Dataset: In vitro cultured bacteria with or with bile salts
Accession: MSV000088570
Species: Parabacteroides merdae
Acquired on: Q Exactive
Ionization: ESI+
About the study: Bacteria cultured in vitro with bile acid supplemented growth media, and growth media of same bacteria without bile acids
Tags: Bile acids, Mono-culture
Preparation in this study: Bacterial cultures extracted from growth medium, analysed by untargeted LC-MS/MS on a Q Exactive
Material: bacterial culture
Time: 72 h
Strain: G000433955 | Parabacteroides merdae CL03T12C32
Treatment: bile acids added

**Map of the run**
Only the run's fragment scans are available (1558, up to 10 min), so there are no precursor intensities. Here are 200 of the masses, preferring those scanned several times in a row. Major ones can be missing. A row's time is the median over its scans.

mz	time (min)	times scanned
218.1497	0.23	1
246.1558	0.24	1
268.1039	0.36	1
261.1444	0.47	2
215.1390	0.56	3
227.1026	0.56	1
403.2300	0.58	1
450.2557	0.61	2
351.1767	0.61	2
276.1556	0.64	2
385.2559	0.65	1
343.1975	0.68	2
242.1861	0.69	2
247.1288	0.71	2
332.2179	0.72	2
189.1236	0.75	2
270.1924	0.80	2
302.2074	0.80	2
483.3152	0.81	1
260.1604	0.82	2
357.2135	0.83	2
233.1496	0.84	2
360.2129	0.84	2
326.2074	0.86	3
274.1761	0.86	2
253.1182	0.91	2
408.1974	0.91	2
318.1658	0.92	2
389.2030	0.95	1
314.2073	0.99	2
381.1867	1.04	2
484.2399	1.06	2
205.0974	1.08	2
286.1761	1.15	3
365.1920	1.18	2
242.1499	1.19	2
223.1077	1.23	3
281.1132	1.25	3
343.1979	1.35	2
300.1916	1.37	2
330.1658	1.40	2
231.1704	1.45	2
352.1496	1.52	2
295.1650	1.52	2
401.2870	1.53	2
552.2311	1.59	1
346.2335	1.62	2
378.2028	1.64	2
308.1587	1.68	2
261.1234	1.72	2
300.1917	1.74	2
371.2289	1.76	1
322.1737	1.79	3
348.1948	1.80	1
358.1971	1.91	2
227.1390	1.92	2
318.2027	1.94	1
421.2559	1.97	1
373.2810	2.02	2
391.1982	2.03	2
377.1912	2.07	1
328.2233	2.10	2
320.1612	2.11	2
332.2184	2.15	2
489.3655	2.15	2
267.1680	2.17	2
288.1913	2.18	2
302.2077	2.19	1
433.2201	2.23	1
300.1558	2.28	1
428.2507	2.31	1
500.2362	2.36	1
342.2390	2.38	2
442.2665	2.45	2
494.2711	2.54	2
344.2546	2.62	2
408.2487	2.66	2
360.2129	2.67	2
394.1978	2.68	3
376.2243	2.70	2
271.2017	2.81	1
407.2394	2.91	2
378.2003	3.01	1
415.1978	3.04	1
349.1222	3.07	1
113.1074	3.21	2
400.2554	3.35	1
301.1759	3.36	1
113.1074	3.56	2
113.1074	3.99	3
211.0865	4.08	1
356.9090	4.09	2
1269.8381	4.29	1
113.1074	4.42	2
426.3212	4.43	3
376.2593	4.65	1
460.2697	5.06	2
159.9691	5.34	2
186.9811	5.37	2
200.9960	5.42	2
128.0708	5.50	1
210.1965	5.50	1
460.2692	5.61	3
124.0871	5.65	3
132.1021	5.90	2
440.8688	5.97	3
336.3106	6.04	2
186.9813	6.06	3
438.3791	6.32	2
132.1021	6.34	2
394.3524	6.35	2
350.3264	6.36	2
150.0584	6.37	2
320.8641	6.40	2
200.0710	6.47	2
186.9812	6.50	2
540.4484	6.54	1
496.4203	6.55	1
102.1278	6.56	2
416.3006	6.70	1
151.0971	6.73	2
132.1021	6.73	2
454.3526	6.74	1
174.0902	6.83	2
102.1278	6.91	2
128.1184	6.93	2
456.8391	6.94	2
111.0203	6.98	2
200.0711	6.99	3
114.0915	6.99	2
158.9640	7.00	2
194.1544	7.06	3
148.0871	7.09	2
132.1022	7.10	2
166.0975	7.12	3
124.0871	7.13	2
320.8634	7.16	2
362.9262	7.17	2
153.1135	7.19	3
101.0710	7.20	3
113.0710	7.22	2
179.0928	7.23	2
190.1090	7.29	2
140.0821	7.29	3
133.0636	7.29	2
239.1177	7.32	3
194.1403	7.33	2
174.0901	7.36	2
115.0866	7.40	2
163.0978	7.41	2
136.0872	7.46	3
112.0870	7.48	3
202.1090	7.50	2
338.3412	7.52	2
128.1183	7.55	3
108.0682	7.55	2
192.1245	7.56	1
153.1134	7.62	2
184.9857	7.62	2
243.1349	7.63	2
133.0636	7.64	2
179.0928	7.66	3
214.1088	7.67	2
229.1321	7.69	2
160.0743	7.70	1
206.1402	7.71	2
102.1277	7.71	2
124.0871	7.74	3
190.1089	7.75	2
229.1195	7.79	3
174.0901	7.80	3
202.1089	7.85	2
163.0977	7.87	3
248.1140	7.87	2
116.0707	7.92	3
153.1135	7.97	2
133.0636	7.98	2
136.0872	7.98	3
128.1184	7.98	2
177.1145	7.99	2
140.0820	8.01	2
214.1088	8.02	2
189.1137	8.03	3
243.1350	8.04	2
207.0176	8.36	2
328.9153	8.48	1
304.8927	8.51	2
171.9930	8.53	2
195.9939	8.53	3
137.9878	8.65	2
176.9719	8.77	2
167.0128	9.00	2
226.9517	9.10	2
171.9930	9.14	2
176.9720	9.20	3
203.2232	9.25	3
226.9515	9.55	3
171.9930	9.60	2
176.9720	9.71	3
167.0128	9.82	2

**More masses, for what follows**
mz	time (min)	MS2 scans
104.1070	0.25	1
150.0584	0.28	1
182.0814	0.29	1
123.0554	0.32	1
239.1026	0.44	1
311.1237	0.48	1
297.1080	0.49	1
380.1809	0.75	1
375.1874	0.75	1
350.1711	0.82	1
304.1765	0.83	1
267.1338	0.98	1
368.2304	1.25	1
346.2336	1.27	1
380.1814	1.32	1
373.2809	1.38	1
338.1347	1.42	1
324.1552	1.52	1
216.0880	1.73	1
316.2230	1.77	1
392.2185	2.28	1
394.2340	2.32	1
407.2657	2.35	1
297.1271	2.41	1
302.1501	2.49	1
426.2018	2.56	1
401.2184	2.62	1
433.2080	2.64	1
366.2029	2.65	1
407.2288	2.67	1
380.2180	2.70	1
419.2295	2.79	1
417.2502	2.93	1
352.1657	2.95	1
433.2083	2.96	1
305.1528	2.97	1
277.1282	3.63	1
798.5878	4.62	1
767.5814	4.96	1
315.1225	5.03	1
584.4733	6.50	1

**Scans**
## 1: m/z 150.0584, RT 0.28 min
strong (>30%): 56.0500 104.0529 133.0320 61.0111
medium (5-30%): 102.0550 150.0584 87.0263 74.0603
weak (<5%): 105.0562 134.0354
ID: Neutral formula C5H11NO2S ([M+H]+); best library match Methionine, SMILES CSCCC(N)C(=O)O. No standard was run, so an isomer is possible. Belongs to Organic acids and derivatives > Carboxylic acids and derivatives.
Peak formulas, by exact mass:
  56.0500 = C3H6N+ loss of C2H6O2S
  61.0111 = C2H5S+ loss of C3H7NO2
  74.0603 = C3H8NO+ loss of C2H4OS
  87.0263 = C4H7S+ loss of CH5NO2
  102.0550 = C4H8NO2+ loss of CH4S
  104.0529 = C4H10NS+ loss of CH2O2
  133.0320 = C5H9O2S+ loss of NH3
  150.0584 = C5H12NO2S+ (precursor)

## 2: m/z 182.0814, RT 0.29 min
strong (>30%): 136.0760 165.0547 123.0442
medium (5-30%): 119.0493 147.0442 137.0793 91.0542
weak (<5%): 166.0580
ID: C9H11NO3, seen as [M+H]+. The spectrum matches Tyrosine, NC(Cc1ccc(O)cc1)C(=O)O (MSI level 2). A positional isomer or stereoisomer could give the same spectrum. (Organic acids and derivatives / Carboxylic acids and derivatives).
Peak formulas, by exact mass:
  91.0542 = C7H7+ loss of C2H5NO3
  119.0493 = C8H7O+ loss of CH5NO2
  123.0442 = C7H7O2+ loss of C2H5NO
  136.0760 = C8H10NO+ loss of CH2O2
  147.0442 = C9H7O2+ loss of H2O + NH3
  165.0547 = C9H9O3+ loss of NH3

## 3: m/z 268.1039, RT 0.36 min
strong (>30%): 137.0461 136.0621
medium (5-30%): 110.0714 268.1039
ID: Likely Adenosine, Nc1ncnc2c1ncn2C1OC(CO)C(O)C1O (C10H13N5O4, [M+H]+). Likely class: Purine nucleosides.
Peak formulas, by exact mass:
  110.0714 = C5H8N3+
  136.0621 = C5H6N5+ protonated adenine
  137.0461 = C5H5N4O+
  268.1039 = C10H14N5O4+ (precursor)
Structure candidates for C10H13N5O4 [M+H]+, most likely first:
  Adenosine, Nc1ncnc2c1ncn2C1OC(CO)C(O)C1O (0.78)
  something else (0.22)

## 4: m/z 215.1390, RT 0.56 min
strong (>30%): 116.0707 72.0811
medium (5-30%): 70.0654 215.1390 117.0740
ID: [M+H]+ of Valylproline (C10H18N2O3); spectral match. C(N)(C(=O)N1CCCC1C(=O)O)C(C)C.
Peak formulas, by exact mass:
  70.0654 = C4H8N+ pyrrolinium (proline/pyrrolidine immonium)
  72.0811 = C4H10N+ valine immonium
  116.0707 = C5H10NO2+ loss of C5H9NO
  215.1390 = C10H19N2O3+ (precursor)

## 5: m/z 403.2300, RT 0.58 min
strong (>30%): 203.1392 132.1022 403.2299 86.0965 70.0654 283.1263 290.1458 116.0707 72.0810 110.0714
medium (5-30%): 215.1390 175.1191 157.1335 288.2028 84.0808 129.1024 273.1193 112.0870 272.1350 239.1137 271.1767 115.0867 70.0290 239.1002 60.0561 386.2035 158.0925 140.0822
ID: [M+H]+ of C16H30N6O6; a weak lead is Asp-Ile-Arg, CCC(C)C(NC(=O)C(N)CC(=O)O)C(=O)NC(CCCN=C(N)N)C(=O)O or something close to it. Likely class: Polypeptides. This scan alone may not settle the call.
Peak formulas, by exact mass:
  70.0290 = C3H4NO+
  70.0654 = C4H8N+
  72.0810 = C4H10N+
  84.0808 = C5H10N+
  86.0965 = C5H12N+
  110.0714 = C5H8N3+
  112.0870 = C5H10N3+
  115.0867 = C5H11N2O+
  116.0707 = C5H10NO2+
  129.1024 = C6H13N2O+
  132.1022 = C6H14NO2+
  140.0822 = C6H10N3O+
  157.1335 = C8H17N2O+
  158.0925 = C6H12N3O2+
  175.1191 = C6H15N4O2+
  203.1392 = C9H19N2O3+
  215.1390 = C10H19N2O3+
  239.1137 = C10H15N4O3+
  271.1767 = C12H23N4O3+
  272.1350 = C10H18N5O4+
  273.1193 = C10H17N4O5+
  288.2028 = C12H26N5O3+
  290.1458 = C10H20N5O5+
  386.2035 = C16H28N5O6+ loss of NH3
  403.2299 = C16H31N6O6+ (precursor)

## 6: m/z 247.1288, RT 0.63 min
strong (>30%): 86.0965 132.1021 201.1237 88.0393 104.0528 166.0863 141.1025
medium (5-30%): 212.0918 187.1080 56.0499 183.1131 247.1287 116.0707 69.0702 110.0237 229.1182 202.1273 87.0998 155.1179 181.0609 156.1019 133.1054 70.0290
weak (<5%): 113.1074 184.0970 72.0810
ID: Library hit: aspartylleucine; C10H18N2O5; [M+H]+; CC(C)CC(NC(=O)C(N)CC(=O)O)C(=O)O. No standard was run, so an isomer is possible.
Peak formulas, by exact mass:
  56.0499 = C3H6N+
  69.0702 = C5H9+
  70.0290 = C3H4NO+
  72.0810 = C4H10N+
  86.0965 = C5H12N+
  88.0393 = C3H6NO2+
  110.0237 = C5H4NO2+
  113.1074 = C6H13N2+
  116.0707 = C5H10NO2+
  132.1021 = C6H14NO2+
  141.1025 = C7H13N2O+
  155.1179 = C8H15N2O+ loss of C2H4O4
  156.1019 = C8H14NO2+ loss of C2H5NO3
  166.0863 = C9H12NO2+
  183.1131 = C9H15N2O2+ loss of CH2O2 + H2O
  184.0970 = C9H14NO3+ loss of CH5NO2
  187.1080 = C8H15N2O3+ loss of C2H4O2
  201.1237 = C9H17N2O3+ loss of CH2O2
  212.0918 = C10H14NO4+ loss of H2O + NH3
  229.1182 = C10H17N2O4+ loss of H2O
  247.1287 = C10H19N2O5+ (precursor)

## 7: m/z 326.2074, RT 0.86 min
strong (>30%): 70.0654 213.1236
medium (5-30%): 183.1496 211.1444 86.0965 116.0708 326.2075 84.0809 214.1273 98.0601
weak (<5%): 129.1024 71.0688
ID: [M+H]+ of C16H27N3O4; a weak lead is Ile-Pro-Pro, CCC(C)C(N)C(=O)N1CCCC1C(=O)N1CCCC1C(=O)O or something close to it.
Peak formulas, by exact mass:
  70.0654 = C4H8N+
  84.0809 = C5H10N+
  86.0965 = C5H12N+
  98.0601 = C5H8NO+
  116.0708 = C5H10NO2+
  129.1024 = C6H13N2O+
  183.1496 = C10H19N2O+
  211.1444 = C11H19N2O2+
  213.1236 = C10H17N2O3+
  326.2075 = C16H28N3O4+ (precursor)

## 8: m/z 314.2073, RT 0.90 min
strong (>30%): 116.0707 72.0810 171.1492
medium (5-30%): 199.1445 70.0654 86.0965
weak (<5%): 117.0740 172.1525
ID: [M+H]+ of C15H27N3O4; a weak lead is Val-Val-Pro, CC(C)C(N)C(=O)NC(C(=O)N1CCCC1C(=O)O)C(C)C or something close to it. Likely class: Carboxylic acids and derivatives.
Peak formulas, by exact mass:
  70.0654 = C4H8N+
  72.0810 = C4H10N+
  86.0965 = C5H12N+
  116.0707 = C5H10NO2+
  171.1492 = C9H19N2O+
  199.1445 = C10H19N2O2+

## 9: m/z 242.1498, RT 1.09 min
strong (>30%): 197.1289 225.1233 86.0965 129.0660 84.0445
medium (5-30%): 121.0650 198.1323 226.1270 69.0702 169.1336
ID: [M+H]+ of C11H19N3O3; a weak lead is CC(C)CC1NC(=O)C(CCC(N)=O)NC1=O or something close to it. Likely class: Carboxylic acids and derivatives.
Peak formulas, by exact mass:
  69.0702 = C5H9+
  84.0445 = C4H6NO+
  86.0965 = C5H12N+
  121.0650 = C8H9O+
  129.0660 = C5H9N2O2+
  169.1336 = C9H17N2O+ loss of C2H3NO2
  197.1289 = C10H17N2O2+ loss of CH3NO
  225.1233 = C11H17N2O3+ loss of NH3

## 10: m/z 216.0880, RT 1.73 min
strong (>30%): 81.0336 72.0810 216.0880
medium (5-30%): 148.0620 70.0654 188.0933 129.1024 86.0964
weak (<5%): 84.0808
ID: Tentatively kinetin, c1coc(CNc2[nH]cnc3ncnc2-3)c1 (C10H9N5O, [M+H]+). Likely class: Imidazopyrimidines.
Peak formulas, by exact mass:
  81.0336 = C5H5O+
  148.0620 = C6H6N5+ loss of C4H4O
  188.0933 = C9H10N5+ loss of CO
  216.0880 = C10H10N5O+ (precursor)
Structure candidates for C10H9N5O [M+H]+, most likely first:
  kinetin, c1coc(CNc2[nH]cnc3ncnc2-3)c1 (0.64)
  N-(furan-2-ylmethyl)-6,9-dihydropurin-8-imine, C1=NCC2=NC(=NCc3ccco3)NC2=N1 (0.06)
  something else (0.30)

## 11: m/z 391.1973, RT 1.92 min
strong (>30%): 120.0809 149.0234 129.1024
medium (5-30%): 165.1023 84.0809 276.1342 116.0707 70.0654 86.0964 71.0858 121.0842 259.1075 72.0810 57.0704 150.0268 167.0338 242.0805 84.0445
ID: [M+H]+ of C19H26N4O5; a weak lead is Phe-Gln-Pro, NC(=O)CCC(NC(=O)C(N)Cc1ccccc1)C(=O)N1CCCC1C(=O)O or something close to it. Likely class: Carboxylic acids and derivatives.
Peak formulas, by exact mass:
  57.0704 = C4H9+
  70.0654 = C4H8N+
  71.0858 = C5H11+
  72.0810 = C4H10N+
  84.0445 = C4H6NO+
  84.0809 = C5H10N+
  86.0964 = C5H12N+
  116.0707 = C5H10NO2+
  120.0809 = C8H10N+
  129.1024 = C6H13N2O+
  149.0234 = C8H5O3+
  165.1023 = C9H13N2O+
  167.0338 = C8H7O4+
  242.0805 = C14H12NO3+
  259.1075 = C14H15N2O3+
  276.1342 = C14H18N3O3+

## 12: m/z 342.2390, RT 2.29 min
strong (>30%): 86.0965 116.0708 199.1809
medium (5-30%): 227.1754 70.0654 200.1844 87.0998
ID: [M+H]+ of C17H31N3O4; a weak lead is Ile-Ile-Pro, CCC(C)C(N)C(=O)NC(C(=O)N1CCCC1C(=O)O)C(C)CC or something close to it.
Peak formulas, by exact mass:
  70.0654 = C4H8N+
  86.0965 = C5H12N+
  116.0708 = C5H10NO2+
  199.1809 = C11H23N2O+
  227.1754 = C12H23N2O2+
Structure candidates for C17H31N3O4 [M+H]+, most likely first:
  Ile-Ile-Pro, CCC(C)C(N)C(=O)NC(C(=O)N1CCCC1C(=O)O)C(C)CC (0.25)
  Ile-Leu-Pro, CCC(C)C(N)C(=O)NC(CC(C)C)C(=O)N1CCCC1C(=O)O (0.08)
  Leu-Ile-Pro, CCC(C)C(NC(=O)C(N)CC(C)C)C(=O)N1CCCC1C(=O)O (0.05)
  Leu-Leu-Pro, CC(C)CC(N)C(=O)NC(CC(C)C)C(=O)N1CCCC1C(=O)O (0.05)
  something else (0.57)

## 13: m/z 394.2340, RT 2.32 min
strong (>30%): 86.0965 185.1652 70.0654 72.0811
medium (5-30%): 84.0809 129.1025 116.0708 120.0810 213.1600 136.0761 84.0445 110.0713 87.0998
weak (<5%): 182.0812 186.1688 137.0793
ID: [M+H]+ of C20H31N3O5; a weak lead is Leu-Val-Tyr, CC(C)CC(N)C(=O)NC(C(=O)NC(Cc1ccc(O)cc1)C(=O)O)C(C)C or something close to it. Likely class: Polypeptides.
Peak formulas, by exact mass:
  70.0654 = C4H8N+
  72.0811 = C4H10N+
  84.0445 = C4H6NO+
  84.0809 = C5H10N+
  86.0965 = C5H12N+
  110.0713 = C5H8N3+
  116.0708 = C5H10NO2+
  120.0810 = C8H10N+
  129.1025 = C6H13N2O+
  136.0761 = C8H10NO+
  182.0812 = C9H12NO3+
  185.1652 = C10H21N2O+
  213.1600 = C11H21N2O2+

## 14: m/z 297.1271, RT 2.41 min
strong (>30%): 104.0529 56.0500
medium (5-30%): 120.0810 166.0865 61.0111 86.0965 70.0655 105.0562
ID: Level 2: H-Met-Phe-OH | C14H20N2O3S | [M+H]+ | C(=O)(NC(Cc1ccccc1)C(=O)O)C(N)CCSC.
Peak formulas, by exact mass:
  56.0500 = C3H6N+
  61.0111 = C2H5S+
  70.0655 = C4H8N+
  86.0965 = C5H12N+
  104.0529 = C4H10NS+
  120.0810 = C8H10N+ phenylalanine immonium
  166.0865 = C9H12NO2+

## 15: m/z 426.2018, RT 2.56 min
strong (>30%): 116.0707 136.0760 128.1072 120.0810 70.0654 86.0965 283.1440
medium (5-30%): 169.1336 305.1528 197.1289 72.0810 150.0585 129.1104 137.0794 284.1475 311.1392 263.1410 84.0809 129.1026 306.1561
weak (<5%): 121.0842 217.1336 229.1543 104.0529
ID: Likely Phe-Tyr-Pro, NC(Cc1ccccc1)C(=O)NC(Cc1ccc(O)cc1)C(=O)N1CCCC1C(=O)O or a close isomer (C23H27N3O5, [M+H]+). Likely class: Carboxylic acids and derivatives.
Peak formulas, by exact mass:
  70.0654 = C4H8N+
  72.0810 = C4H10N+
  84.0809 = C5H10N+
  86.0965 = C5H12N+
  116.0707 = C5H10NO2+
  120.0810 = C8H10N+
  128.1072 = C7H14NO+
  129.1026 = C6H13N2O+
  136.0760 = C8H10NO+
  169.1336 = C9H17N2O+
  197.1289 = C10H17N2O2+
  217.1336 = C13H17N2O+
  229.1543 = C11H21N2O3+
  283.1440 = C17H19N2O2+
  305.1528 = C19H19N3O+•
  311.1392 = C18H19N2O3+

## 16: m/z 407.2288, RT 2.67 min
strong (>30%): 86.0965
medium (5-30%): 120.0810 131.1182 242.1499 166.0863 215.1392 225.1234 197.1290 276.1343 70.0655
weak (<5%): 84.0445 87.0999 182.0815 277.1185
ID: [M+H]+ of C20H30N4O5; a weak lead is Leu-Gln-Phe, CC(C)CC(N)C(=O)NC(CCC(N)=O)C(=O)NC(Cc1ccccc1)C(=O)O or something close to it. Likely class: Polypeptides.
Peak formulas, by exact mass:
  70.0655 = C4H8N+
  84.0445 = C4H6NO+
  86.0965 = C5H12N+
  120.0810 = C8H10N+
  131.1182 = C6H15N2O+
  166.0863 = C9H12NO2+
  182.0815 = C9H12NO3+
  197.1290 = C10H17N2O2+
  215.1392 = C10H19N2O3+
  225.1234 = C11H17N2O3+
  242.1499 = C11H20N3O3+
  276.1343 = C14H18N3O3+
  277.1185 = C14H17N2O4+

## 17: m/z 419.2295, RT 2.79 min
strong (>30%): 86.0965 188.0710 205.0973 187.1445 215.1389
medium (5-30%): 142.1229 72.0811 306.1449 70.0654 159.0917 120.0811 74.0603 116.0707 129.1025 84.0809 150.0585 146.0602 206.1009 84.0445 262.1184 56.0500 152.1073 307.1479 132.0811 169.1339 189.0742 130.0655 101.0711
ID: [M+H]+ of C21H30N4O5; a weak lead is CCC(C)C(N)C(=O)NC(C(=O)NC(Cc1c[nH]c2ccccc12)C(=O)O)C(C)O or something close to it. Likely class: Polypeptides.
Peak formulas, by exact mass:
  56.0500 = C3H6N+
  70.0654 = C4H8N+
  72.0811 = C4H10N+
  74.0603 = C3H8NO+
  84.0445 = C4H6NO+
  84.0809 = C5H10N+
  86.0965 = C5H12N+
  101.0711 = C4H9N2O+
  116.0707 = C5H10NO2+
  120.0811 = C8H10N+
  129.1025 = C6H13N2O+
  130.0655 = C9H8N+
  132.0811 = C9H10N+
  142.1229 = C8H16NO+
  146.0602 = C9H8NO+
  152.1073 = C9H14NO+
  159.0917 = C10H11N2+
  169.1339 = C9H17N2O+
  187.1445 = C9H19N2O2+
  188.0710 = C11H10NO2+
  205.0973 = C11H13N2O2+
  215.1389 = C10H19N2O3+
  262.1184 = C13H16N3O3+
  306.1449 = C15H20N3O4+
Structure candidates for C21H30N4O5 [M+H]+, most likely first:
  CCC(C)C(N)C(=O)NC(C(=O)NC(Cc1c[nH]c2ccccc12)C(=O)O)C(C)O (0.34)
  CCC(C)C(NC(=O)C(N)C(C)O)C(=O)NC(Cc1c[nH]c2ccccc12)C(=O)O (0.03)
  something else (0.63)

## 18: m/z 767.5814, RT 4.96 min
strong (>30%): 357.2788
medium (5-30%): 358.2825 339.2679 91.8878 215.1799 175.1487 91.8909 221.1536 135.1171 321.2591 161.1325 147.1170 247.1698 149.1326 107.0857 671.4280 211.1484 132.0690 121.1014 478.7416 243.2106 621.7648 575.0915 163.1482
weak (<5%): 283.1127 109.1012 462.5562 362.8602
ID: [M+H]+ of C48H78O7; a weak lead is CC(CCC(=O)OC1CCC2(C)C(CCC3C2CC(O)C2(C)C(C(C)CCC(=O)O)CCC32)C1)C1CCC2C3CCC4CC(O)CCC4(C)C3CC(O)C12C or something close to it. Likely class: Steroids and steroid derivatives.
Peak formulas, by exact mass:
  107.0857 = C8H11+
  109.1012 = C8H13+
  121.1014 = C9H13+
  135.1171 = C10H15+
  147.1170 = C11H15+
  149.1326 = C11H17+
  161.1325 = C12H17+
  163.1482 = C12H19+
  175.1487 = C13H19+
  211.1484 = C16H19+
  215.1799 = C16H23+
  221.1536 = C14H21O2+
  243.2106 = C18H27+
  247.1698 = C16H23O2+
  283.1127 = C21H15O+
  321.2591 = C24H33+
  339.2679 = C24H35O+
  357.2788 = C24H37O2+

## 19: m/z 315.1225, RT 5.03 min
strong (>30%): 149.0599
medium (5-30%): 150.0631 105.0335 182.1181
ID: Likely Diethylene glycol dibenzoate, O=C(OCCOCCOC(=O)c1ccccc1)c1ccccc1 (C18H18O5, [M+H]+). This scan alone may not settle the call.
Peak formulas, by exact mass:
  105.0335 = C7H5O+ benzoyl
  149.0599 = C9H9O2+
Structure candidates for C18H18O5 [M+H]+, most likely first:
  Diethylene glycol dibenzoate, O=C(OCCOCCOC(=O)c1ccccc1)c1ccccc1 (0.78)
  something else (0.22)

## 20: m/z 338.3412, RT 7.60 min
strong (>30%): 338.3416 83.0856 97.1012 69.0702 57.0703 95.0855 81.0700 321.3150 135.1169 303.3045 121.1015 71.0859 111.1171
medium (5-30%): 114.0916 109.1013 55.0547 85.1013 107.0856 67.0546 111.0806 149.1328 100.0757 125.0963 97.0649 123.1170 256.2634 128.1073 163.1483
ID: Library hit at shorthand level: FA 22:1 amide | C22H43NO | [M+H]+.
Peak formulas, by exact mass:
  55.0547 = C4H7+
  57.0703 = C4H9+
  67.0546 = C5H7+
  69.0702 = C5H9+
  71.0859 = C5H11+
  81.0700 = C6H9+
  83.0856 = C6H11+
  85.1013 = C6H13+
  95.0855 = C7H11+
  97.0649 = C6H9O+
  97.1012 = C7H13+
  100.0757 = C5H10NO+
  107.0856 = C8H11+
  109.1013 = C8H13+
  111.0806 = C7H11O+
  111.1171 = C8H15+
  114.0916 = C6H12NO+
  121.1015 = C9H13+
  123.1170 = C9H15+
  125.0963 = C8H13O+
  128.1073 = C7H14NO+
  135.1169 = C10H15+
  149.1328 = C11H17+
  163.1483 = C12H19+
  303.3045 = C22H39+ loss of H2O + NH3
  321.3150 = C22H41O+ loss of NH3
  338.3416 = C22H44NO+ (precursor)

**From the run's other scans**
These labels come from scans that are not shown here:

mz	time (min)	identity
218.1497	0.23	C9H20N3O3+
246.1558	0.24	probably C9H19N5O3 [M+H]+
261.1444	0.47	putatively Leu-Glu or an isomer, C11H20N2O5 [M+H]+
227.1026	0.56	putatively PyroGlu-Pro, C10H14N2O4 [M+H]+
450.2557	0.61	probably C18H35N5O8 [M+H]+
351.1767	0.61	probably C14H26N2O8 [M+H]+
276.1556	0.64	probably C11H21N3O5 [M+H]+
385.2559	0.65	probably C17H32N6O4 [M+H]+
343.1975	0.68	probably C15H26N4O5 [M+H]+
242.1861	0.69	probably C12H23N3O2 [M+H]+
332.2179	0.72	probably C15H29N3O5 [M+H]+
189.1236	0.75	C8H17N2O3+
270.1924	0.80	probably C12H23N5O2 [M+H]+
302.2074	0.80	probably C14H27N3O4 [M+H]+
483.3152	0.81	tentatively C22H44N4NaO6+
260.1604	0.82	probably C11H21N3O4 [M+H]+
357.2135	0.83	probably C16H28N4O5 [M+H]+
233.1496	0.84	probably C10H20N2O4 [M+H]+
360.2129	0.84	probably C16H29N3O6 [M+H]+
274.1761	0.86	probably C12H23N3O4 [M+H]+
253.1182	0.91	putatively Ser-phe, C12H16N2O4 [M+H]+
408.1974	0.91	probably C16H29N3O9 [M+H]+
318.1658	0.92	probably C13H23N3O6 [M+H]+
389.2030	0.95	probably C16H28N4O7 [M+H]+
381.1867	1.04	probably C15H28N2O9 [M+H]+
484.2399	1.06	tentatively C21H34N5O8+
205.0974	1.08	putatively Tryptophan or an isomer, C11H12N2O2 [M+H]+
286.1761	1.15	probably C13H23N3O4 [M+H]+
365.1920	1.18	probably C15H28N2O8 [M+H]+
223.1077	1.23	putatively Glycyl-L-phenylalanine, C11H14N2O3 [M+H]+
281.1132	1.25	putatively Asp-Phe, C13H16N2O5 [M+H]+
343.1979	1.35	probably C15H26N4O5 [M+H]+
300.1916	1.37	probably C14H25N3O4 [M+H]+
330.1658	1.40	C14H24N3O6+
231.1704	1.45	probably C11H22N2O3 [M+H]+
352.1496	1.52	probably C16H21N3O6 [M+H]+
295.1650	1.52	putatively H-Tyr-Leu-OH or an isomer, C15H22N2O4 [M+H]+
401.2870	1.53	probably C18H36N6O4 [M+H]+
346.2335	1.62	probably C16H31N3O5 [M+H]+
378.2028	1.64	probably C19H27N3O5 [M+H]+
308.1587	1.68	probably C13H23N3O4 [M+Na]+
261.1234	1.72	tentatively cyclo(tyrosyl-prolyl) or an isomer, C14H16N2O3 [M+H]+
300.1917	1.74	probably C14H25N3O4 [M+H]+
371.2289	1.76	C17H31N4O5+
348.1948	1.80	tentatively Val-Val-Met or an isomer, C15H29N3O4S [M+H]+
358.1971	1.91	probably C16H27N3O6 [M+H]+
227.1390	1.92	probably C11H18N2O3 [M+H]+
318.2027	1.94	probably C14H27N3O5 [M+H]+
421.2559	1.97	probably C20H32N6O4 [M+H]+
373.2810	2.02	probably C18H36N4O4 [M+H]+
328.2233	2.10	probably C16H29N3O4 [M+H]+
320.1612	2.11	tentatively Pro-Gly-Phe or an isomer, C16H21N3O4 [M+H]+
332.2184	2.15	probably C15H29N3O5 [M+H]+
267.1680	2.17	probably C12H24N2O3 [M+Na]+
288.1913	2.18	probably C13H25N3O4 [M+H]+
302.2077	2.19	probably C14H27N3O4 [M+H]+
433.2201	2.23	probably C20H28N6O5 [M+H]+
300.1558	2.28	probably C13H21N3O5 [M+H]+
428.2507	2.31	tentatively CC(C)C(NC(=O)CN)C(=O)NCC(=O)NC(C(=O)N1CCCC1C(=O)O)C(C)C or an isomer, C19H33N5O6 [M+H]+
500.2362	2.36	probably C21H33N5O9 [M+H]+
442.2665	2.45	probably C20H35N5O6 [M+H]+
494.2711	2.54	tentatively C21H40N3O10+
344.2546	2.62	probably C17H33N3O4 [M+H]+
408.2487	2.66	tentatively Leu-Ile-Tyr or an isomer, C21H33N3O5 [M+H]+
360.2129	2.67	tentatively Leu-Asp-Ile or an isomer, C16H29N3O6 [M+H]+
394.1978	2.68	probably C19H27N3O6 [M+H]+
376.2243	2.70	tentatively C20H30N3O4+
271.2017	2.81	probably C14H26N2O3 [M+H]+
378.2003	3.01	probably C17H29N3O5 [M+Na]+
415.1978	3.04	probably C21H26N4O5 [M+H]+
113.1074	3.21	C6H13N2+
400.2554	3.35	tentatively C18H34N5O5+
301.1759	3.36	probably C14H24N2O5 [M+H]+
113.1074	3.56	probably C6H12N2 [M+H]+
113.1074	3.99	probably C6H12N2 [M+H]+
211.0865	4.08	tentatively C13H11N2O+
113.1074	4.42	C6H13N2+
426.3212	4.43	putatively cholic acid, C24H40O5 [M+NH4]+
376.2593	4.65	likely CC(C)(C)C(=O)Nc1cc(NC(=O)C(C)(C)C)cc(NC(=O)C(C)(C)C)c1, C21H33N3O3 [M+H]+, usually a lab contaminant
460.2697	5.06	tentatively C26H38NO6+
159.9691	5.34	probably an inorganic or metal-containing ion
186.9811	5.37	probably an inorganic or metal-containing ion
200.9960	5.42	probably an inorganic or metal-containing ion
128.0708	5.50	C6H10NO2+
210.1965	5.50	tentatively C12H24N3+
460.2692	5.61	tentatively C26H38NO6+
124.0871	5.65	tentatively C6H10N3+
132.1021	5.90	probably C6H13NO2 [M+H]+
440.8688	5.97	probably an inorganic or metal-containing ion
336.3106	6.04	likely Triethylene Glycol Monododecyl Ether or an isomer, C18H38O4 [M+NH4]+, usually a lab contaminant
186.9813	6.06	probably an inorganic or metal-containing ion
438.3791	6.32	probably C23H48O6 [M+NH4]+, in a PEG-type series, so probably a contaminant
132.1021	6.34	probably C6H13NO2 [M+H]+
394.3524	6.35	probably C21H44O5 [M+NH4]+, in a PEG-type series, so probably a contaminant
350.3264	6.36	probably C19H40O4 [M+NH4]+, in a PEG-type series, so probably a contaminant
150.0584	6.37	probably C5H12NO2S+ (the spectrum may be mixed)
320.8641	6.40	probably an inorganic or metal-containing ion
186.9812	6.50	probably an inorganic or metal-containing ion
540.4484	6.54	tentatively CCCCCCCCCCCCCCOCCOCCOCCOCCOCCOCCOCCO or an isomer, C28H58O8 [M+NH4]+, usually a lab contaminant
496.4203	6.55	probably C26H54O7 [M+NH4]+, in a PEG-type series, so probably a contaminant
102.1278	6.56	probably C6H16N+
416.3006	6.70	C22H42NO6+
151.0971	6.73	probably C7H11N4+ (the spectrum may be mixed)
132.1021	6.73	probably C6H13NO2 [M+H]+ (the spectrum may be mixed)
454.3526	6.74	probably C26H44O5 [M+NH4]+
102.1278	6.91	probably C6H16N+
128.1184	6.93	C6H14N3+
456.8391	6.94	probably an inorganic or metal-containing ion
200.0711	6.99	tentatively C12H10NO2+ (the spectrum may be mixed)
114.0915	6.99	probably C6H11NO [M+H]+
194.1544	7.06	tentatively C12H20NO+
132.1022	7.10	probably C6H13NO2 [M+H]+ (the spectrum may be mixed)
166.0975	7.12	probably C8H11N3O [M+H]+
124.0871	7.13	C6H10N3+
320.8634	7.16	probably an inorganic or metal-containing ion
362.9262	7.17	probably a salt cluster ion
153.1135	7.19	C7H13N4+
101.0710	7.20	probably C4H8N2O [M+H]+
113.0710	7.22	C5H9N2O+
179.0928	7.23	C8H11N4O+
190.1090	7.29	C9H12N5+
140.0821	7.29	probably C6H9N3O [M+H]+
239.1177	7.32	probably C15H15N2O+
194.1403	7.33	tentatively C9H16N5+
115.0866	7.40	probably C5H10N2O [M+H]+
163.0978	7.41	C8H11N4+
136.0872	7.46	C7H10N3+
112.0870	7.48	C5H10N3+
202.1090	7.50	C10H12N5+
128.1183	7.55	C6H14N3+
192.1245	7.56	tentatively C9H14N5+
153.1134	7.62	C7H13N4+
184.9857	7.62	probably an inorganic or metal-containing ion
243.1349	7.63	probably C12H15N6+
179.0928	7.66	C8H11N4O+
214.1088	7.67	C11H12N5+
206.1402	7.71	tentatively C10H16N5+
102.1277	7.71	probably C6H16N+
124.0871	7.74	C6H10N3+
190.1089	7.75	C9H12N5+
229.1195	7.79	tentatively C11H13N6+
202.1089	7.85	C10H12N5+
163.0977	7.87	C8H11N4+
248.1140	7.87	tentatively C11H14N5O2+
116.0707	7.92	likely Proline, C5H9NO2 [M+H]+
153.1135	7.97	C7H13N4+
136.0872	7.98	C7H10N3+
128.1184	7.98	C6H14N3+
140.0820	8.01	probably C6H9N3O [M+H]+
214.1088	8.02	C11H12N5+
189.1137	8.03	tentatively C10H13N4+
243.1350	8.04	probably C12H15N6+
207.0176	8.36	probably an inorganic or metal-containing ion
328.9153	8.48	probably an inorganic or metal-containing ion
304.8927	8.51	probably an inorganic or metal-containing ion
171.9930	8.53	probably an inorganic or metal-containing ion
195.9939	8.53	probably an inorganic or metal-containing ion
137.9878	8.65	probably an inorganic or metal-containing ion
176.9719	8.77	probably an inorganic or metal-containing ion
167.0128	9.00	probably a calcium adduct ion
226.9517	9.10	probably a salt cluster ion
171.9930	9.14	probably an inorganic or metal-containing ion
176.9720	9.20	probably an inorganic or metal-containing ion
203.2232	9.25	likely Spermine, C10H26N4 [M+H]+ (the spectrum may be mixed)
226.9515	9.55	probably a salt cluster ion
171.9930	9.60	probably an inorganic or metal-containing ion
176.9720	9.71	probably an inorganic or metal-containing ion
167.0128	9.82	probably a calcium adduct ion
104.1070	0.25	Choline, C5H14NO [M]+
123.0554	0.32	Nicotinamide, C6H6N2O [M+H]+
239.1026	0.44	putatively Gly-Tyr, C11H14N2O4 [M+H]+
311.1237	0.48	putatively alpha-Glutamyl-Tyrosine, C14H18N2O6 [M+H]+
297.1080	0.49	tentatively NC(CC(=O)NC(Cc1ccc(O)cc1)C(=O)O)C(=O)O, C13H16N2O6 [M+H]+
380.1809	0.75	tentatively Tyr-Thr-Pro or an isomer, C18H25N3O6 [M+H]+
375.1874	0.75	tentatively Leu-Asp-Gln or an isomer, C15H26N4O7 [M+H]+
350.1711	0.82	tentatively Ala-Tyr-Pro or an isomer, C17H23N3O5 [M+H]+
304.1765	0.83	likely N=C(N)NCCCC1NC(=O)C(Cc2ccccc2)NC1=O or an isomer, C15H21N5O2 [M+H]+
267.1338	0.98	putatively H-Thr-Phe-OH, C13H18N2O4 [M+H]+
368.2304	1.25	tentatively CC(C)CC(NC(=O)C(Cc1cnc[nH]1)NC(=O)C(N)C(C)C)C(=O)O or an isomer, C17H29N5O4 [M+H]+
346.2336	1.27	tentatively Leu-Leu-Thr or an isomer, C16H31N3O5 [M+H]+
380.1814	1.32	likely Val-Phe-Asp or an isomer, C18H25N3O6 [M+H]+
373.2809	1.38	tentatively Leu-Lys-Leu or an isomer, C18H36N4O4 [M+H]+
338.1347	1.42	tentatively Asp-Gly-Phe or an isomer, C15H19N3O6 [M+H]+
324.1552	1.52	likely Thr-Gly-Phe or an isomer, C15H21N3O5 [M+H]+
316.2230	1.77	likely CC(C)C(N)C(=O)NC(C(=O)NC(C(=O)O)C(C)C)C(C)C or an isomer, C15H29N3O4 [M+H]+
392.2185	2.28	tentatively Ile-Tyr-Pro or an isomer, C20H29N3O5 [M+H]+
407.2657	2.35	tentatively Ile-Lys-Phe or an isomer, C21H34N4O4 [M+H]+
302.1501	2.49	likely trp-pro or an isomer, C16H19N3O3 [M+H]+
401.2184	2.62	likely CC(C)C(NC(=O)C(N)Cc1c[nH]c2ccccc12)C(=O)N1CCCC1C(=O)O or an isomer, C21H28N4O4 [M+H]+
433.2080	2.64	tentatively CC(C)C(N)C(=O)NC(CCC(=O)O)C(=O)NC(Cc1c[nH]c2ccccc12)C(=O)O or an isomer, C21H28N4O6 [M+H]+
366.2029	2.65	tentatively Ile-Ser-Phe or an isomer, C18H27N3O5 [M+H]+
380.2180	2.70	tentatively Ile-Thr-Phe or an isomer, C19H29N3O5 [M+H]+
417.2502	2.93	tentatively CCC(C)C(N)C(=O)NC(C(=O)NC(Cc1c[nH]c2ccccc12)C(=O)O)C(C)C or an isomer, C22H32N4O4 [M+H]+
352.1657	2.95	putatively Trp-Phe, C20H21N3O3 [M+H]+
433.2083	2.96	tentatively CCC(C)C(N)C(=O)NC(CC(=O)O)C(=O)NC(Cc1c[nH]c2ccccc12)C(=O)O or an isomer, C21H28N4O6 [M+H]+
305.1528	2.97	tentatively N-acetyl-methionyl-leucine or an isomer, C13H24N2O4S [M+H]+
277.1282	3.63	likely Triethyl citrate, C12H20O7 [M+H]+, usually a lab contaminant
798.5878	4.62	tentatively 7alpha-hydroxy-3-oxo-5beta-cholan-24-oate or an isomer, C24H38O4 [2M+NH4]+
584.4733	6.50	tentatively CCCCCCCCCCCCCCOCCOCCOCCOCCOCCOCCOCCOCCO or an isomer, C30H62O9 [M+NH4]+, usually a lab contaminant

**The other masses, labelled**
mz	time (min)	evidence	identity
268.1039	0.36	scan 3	likely Adenosine, C10H13N5O4 [M+H]+
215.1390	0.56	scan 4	putatively Valylproline, C10H18N2O3 [M+H]+
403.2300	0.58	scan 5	tentatively Asp-Ile-Arg or an isomer, C16H30N6O6 [M+H]+
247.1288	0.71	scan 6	putatively aspartylleucine or an isomer, C10H18N2O5 [M+H]+
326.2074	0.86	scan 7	tentatively Ile-Pro-Pro or an isomer, C16H27N3O4 [M+H]+
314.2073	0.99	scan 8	tentatively Val-Val-Pro or an isomer, C15H27N3O4 [M+H]+
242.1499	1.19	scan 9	tentatively CC(C)CC1NC(=O)C(CCC(N)=O)NC1=O or an isomer, C11H19N3O3 [M+H]+
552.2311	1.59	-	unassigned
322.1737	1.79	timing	probably [M+Na]+ of the molecule that gives 300.1917 (C14H25N3O4)
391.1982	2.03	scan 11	tentatively Phe-Gln-Pro or an isomer, C19H26N4O5 [M+H]+
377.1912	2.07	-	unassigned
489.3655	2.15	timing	probably [2M+H]+ of the molecule that gives 267.1680 (C12H24N2O3)
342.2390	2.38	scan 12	tentatively Ile-Ile-Pro or an isomer, C17H31N3O4 [M+H]+
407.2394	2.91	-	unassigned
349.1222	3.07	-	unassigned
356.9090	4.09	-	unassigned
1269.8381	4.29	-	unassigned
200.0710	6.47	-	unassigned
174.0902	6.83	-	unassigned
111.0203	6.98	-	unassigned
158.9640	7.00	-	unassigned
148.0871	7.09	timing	probably [M+H-H2O]+ of the molecule that gives 166.0975 (C8H11N3O)
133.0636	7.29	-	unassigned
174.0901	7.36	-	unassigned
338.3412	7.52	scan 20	putatively FA 22:1 amide, C22H43NO [M+H]+, usually a lab contaminant
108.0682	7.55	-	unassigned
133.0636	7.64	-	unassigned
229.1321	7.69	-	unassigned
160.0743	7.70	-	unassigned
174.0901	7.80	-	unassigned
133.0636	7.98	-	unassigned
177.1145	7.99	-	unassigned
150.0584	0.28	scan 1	putatively Methionine, C5H11NO2S [M+H]+
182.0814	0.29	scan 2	putatively Tyrosine, C9H11NO3 [M+H]+
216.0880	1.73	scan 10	tentatively kinetin, C10H9N5O [M+H]+
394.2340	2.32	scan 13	tentatively Leu-Val-Tyr or an isomer, C20H31N3O5 [M+H]+
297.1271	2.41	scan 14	putatively H-Met-Phe-OH, C14H20N2O3S [M+H]+
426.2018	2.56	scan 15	likely Phe-Tyr-Pro or an isomer, C23H27N3O5 [M+H]+
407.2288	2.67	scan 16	tentatively Leu-Gln-Phe or an isomer, C20H30N4O5 [M+H]+
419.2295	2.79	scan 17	tentatively CCC(C)C(N)C(=O)NC(C(=O)NC(Cc1c[nH]c2ccccc12)C(=O)O)C(C)O or an isomer, C21H30N4O5 [M+H]+
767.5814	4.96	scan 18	tentatively CC(CCC(=O)OC1CCC2(C)C(CCC3C2CC(O)C2(C)C(C(C)CCC(=O)O)CCC32)C1)C1CCC2C3CCC4CC(O)CCC4(C)C3CC(O)C12C or an isomer, C48H78O7 [M+H]+
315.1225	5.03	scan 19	likely Diethylene glycol dibenzoate, C18H18O5 [M+H]+, usually a lab contaminant

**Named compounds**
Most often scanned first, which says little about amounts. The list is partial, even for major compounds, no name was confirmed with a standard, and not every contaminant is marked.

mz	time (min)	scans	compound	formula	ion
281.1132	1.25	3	putatively Asp-Phe	C13H16N2O5	[M+H]+
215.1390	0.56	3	putatively Valylproline	C10H18N2O3	[M+H]+
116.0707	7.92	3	likely Proline	C5H9NO2	[M+H]+
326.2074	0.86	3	tentatively Ile-Pro-Pro or an isomer	C16H27N3O4	[M+H]+
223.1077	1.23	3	putatively Glycyl-L-phenylalanine	C11H14N2O3	[M+H]+
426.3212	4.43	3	putatively cholic acid	C24H40O5	[M+NH4]+
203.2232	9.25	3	likely Spermine (the spectrum may be mixed)	C10H26N4	[M+H]+
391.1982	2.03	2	tentatively Phe-Gln-Pro or an isomer	C19H26N4O5	[M+H]+
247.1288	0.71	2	putatively aspartylleucine or an isomer	C10H18N2O5	[M+H]+
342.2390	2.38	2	tentatively Ile-Ile-Pro or an isomer	C17H31N3O4	[M+H]+
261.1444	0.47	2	putatively Leu-Glu or an isomer	C11H20N2O5	[M+H]+
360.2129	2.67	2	tentatively Leu-Asp-Ile or an isomer	C16H29N3O6	[M+H]+
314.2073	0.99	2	tentatively Val-Val-Pro or an isomer	C15H27N3O4	[M+H]+
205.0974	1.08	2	putatively Tryptophan or an isomer	C11H12N2O2	[M+H]+
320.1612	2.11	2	tentatively Pro-Gly-Phe or an isomer	C16H21N3O4	[M+H]+
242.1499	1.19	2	tentatively CC(C)CC1NC(=O)C(CCC(N)=O)NC1=O or an isomer	C11H19N3O3	[M+H]+
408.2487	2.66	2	tentatively Leu-Ile-Tyr or an isomer	C21H33N3O5	[M+H]+
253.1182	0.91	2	putatively Ser-phe	C12H16N2O4	[M+H]+
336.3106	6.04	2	likely Triethylene Glycol Monododecyl Ether or an isomer, usually a lab contaminant	C18H38O4	[M+NH4]+
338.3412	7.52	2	putatively FA 22:1 amide, usually a lab contaminant	C22H43NO	[M+H]+
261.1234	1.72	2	tentatively cyclo(tyrosyl-prolyl) or an isomer	C14H16N2O3	[M+H]+
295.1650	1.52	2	putatively H-Tyr-Leu-OH or an isomer	C15H22N2O4	[M+H]+
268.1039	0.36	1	likely Adenosine	C10H13N5O4	[M+H]+
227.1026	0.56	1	putatively PyroGlu-Pro	C10H14N2O4	[M+H]+
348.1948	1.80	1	tentatively Val-Val-Met or an isomer	C15H29N3O4S	[M+H]+
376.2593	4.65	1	likely CC(C)(C)C(=O)Nc1cc(NC(=O)C(C)(C)C)cc(NC(=O)C(C)(C)C)c1, usually a lab contaminant	C21H33N3O3	[M+H]+
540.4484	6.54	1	tentatively CCCCCCCCCCCCCCOCCOCCOCCOCCOCCOCCOCCO or an isomer, usually a lab contaminant	C28H58O8	[M+NH4]+
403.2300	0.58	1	tentatively Asp-Ile-Arg or an isomer	C16H30N6O6	[M+H]+
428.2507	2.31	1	tentatively CC(C)C(NC(=O)CN)C(=O)NCC(=O)NC(C(=O)N1CCCC1C(=O)O)C(C)C or an isomer	C19H33N5O6	[M+H]+
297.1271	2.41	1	putatively H-Met-Phe-OH	C14H20N2O3S	[M+H]+
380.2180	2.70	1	tentatively Ile-Thr-Phe or an isomer	C19H29N3O5	[M+H]+
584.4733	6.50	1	tentatively CCCCCCCCCCCCCCOCCOCCOCCOCCOCCOCCOCCOCCO or an isomer, usually a lab contaminant	C30H62O9	[M+NH4]+
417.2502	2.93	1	tentatively CCC(C)C(N)C(=O)NC(C(=O)NC(Cc1c[nH]c2ccccc12)C(=O)O)C(C)C or an isomer	C22H32N4O4	[M+H]+
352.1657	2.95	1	putatively Trp-Phe	C20H21N3O3	[M+H]+
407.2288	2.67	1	tentatively Leu-Gln-Phe or an isomer	C20H30N4O5	[M+H]+
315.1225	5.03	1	likely Diethylene glycol dibenzoate, usually a lab contaminant	C18H18O5	[M+H]+
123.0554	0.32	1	Nicotinamide	C6H6N2O	[M+H]+
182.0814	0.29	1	putatively Tyrosine	C9H11NO3	[M+H]+
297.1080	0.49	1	tentatively NC(CC(=O)NC(Cc1ccc(O)cc1)C(=O)O)C(=O)O	C13H16N2O6	[M+H]+
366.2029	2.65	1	tentatively Ile-Ser-Phe or an isomer	C18H27N3O5	[M+H]+
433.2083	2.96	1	tentatively CCC(C)C(N)C(=O)NC(CC(=O)O)C(=O)NC(Cc1c[nH]c2ccccc12)C(=O)O or an isomer	C21H28N4O6	[M+H]+
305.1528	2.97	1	tentatively N-acetyl-methionyl-leucine or an isomer	C13H24N2O4S	[M+H]+
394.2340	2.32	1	tentatively Leu-Val-Tyr or an isomer	C20H31N3O5	[M+H]+
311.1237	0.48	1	putatively alpha-Glutamyl-Tyrosine	C14H18N2O6	[M+H]+
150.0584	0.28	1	putatively Methionine	C5H11NO2S	[M+H]+
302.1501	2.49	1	likely trp-pro or an isomer	C16H19N3O3	[M+H]+
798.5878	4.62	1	tentatively 7alpha-hydroxy-3-oxo-5beta-cholan-24-oate or an isomer	C24H38O4	[2M+NH4]+
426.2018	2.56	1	likely Phe-Tyr-Pro or an isomer	C23H27N3O5	[M+H]+
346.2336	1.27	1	tentatively Leu-Leu-Thr or an isomer	C16H31N3O5	[M+H]+
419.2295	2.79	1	tentatively CCC(C)C(N)C(=O)NC(C(=O)NC(Cc1c[nH]c2ccccc12)C(=O)O)C(C)O or an isomer	C21H30N4O5	[M+H]+
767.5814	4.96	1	tentatively CC(CCC(=O)OC1CCC2(C)C(CCC3C2CC(O)C2(C)C(C(C)CCC(=O)O)CCC32)C1)C1CCC2C3CCC4CC(O)CCC4(C)C3CC(O)C12C or an isomer	C48H78O7	[M+H]+
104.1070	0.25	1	Choline	C5H14NO	[M]+
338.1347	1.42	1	tentatively Asp-Gly-Phe or an isomer	C15H19N3O6	[M+H]+
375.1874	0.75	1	tentatively Leu-Asp-Gln or an isomer	C15H26N4O7	[M+H]+
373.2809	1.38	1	tentatively Leu-Lys-Leu or an isomer	C18H36N4O4	[M+H]+
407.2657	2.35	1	tentatively Ile-Lys-Phe or an isomer	C21H34N4O4	[M+H]+
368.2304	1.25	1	tentatively CC(C)CC(NC(=O)C(Cc1cnc[nH]1)NC(=O)C(N)C(C)C)C(=O)O or an isomer	C17H29N5O4	[M+H]+
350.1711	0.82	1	tentatively Ala-Tyr-Pro or an isomer	C17H23N3O5	[M+H]+
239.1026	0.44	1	putatively Gly-Tyr	C11H14N2O4	[M+H]+
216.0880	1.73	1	tentatively kinetin	C10H9N5O	[M+H]+
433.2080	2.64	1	tentatively CC(C)C(N)C(=O)NC(CCC(=O)O)C(=O)NC(Cc1c[nH]c2ccccc12)C(=O)O or an isomer	C21H28N4O6	[M+H]+
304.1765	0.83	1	likely N=C(N)NCCCC1NC(=O)C(Cc2ccccc2)NC1=O or an isomer	C15H21N5O2	[M+H]+
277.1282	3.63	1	likely Triethyl citrate, usually a lab contaminant	C12H20O7	[M+H]+
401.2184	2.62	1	likely CC(C)C(NC(=O)C(N)Cc1c[nH]c2ccccc12)C(=O)N1CCCC1C(=O)O or an isomer	C21H28N4O4	[M+H]+
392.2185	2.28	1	tentatively Ile-Tyr-Pro or an isomer	C20H29N3O5	[M+H]+
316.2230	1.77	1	likely CC(C)C(N)C(=O)NC(C(=O)NC(C(=O)O)C(C)C)C(C)C or an isomer	C15H29N3O4	[M+H]+
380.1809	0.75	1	tentatively Tyr-Thr-Pro or an isomer	C18H25N3O6	[M+H]+
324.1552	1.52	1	likely Thr-Gly-Phe or an isomer	C15H21N3O5	[M+H]+
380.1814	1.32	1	likely Val-Phe-Asp or an isomer	C18H25N3O6	[M+H]+
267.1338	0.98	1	putatively H-Thr-Phe-OH	C13H18N2O4	[M+H]+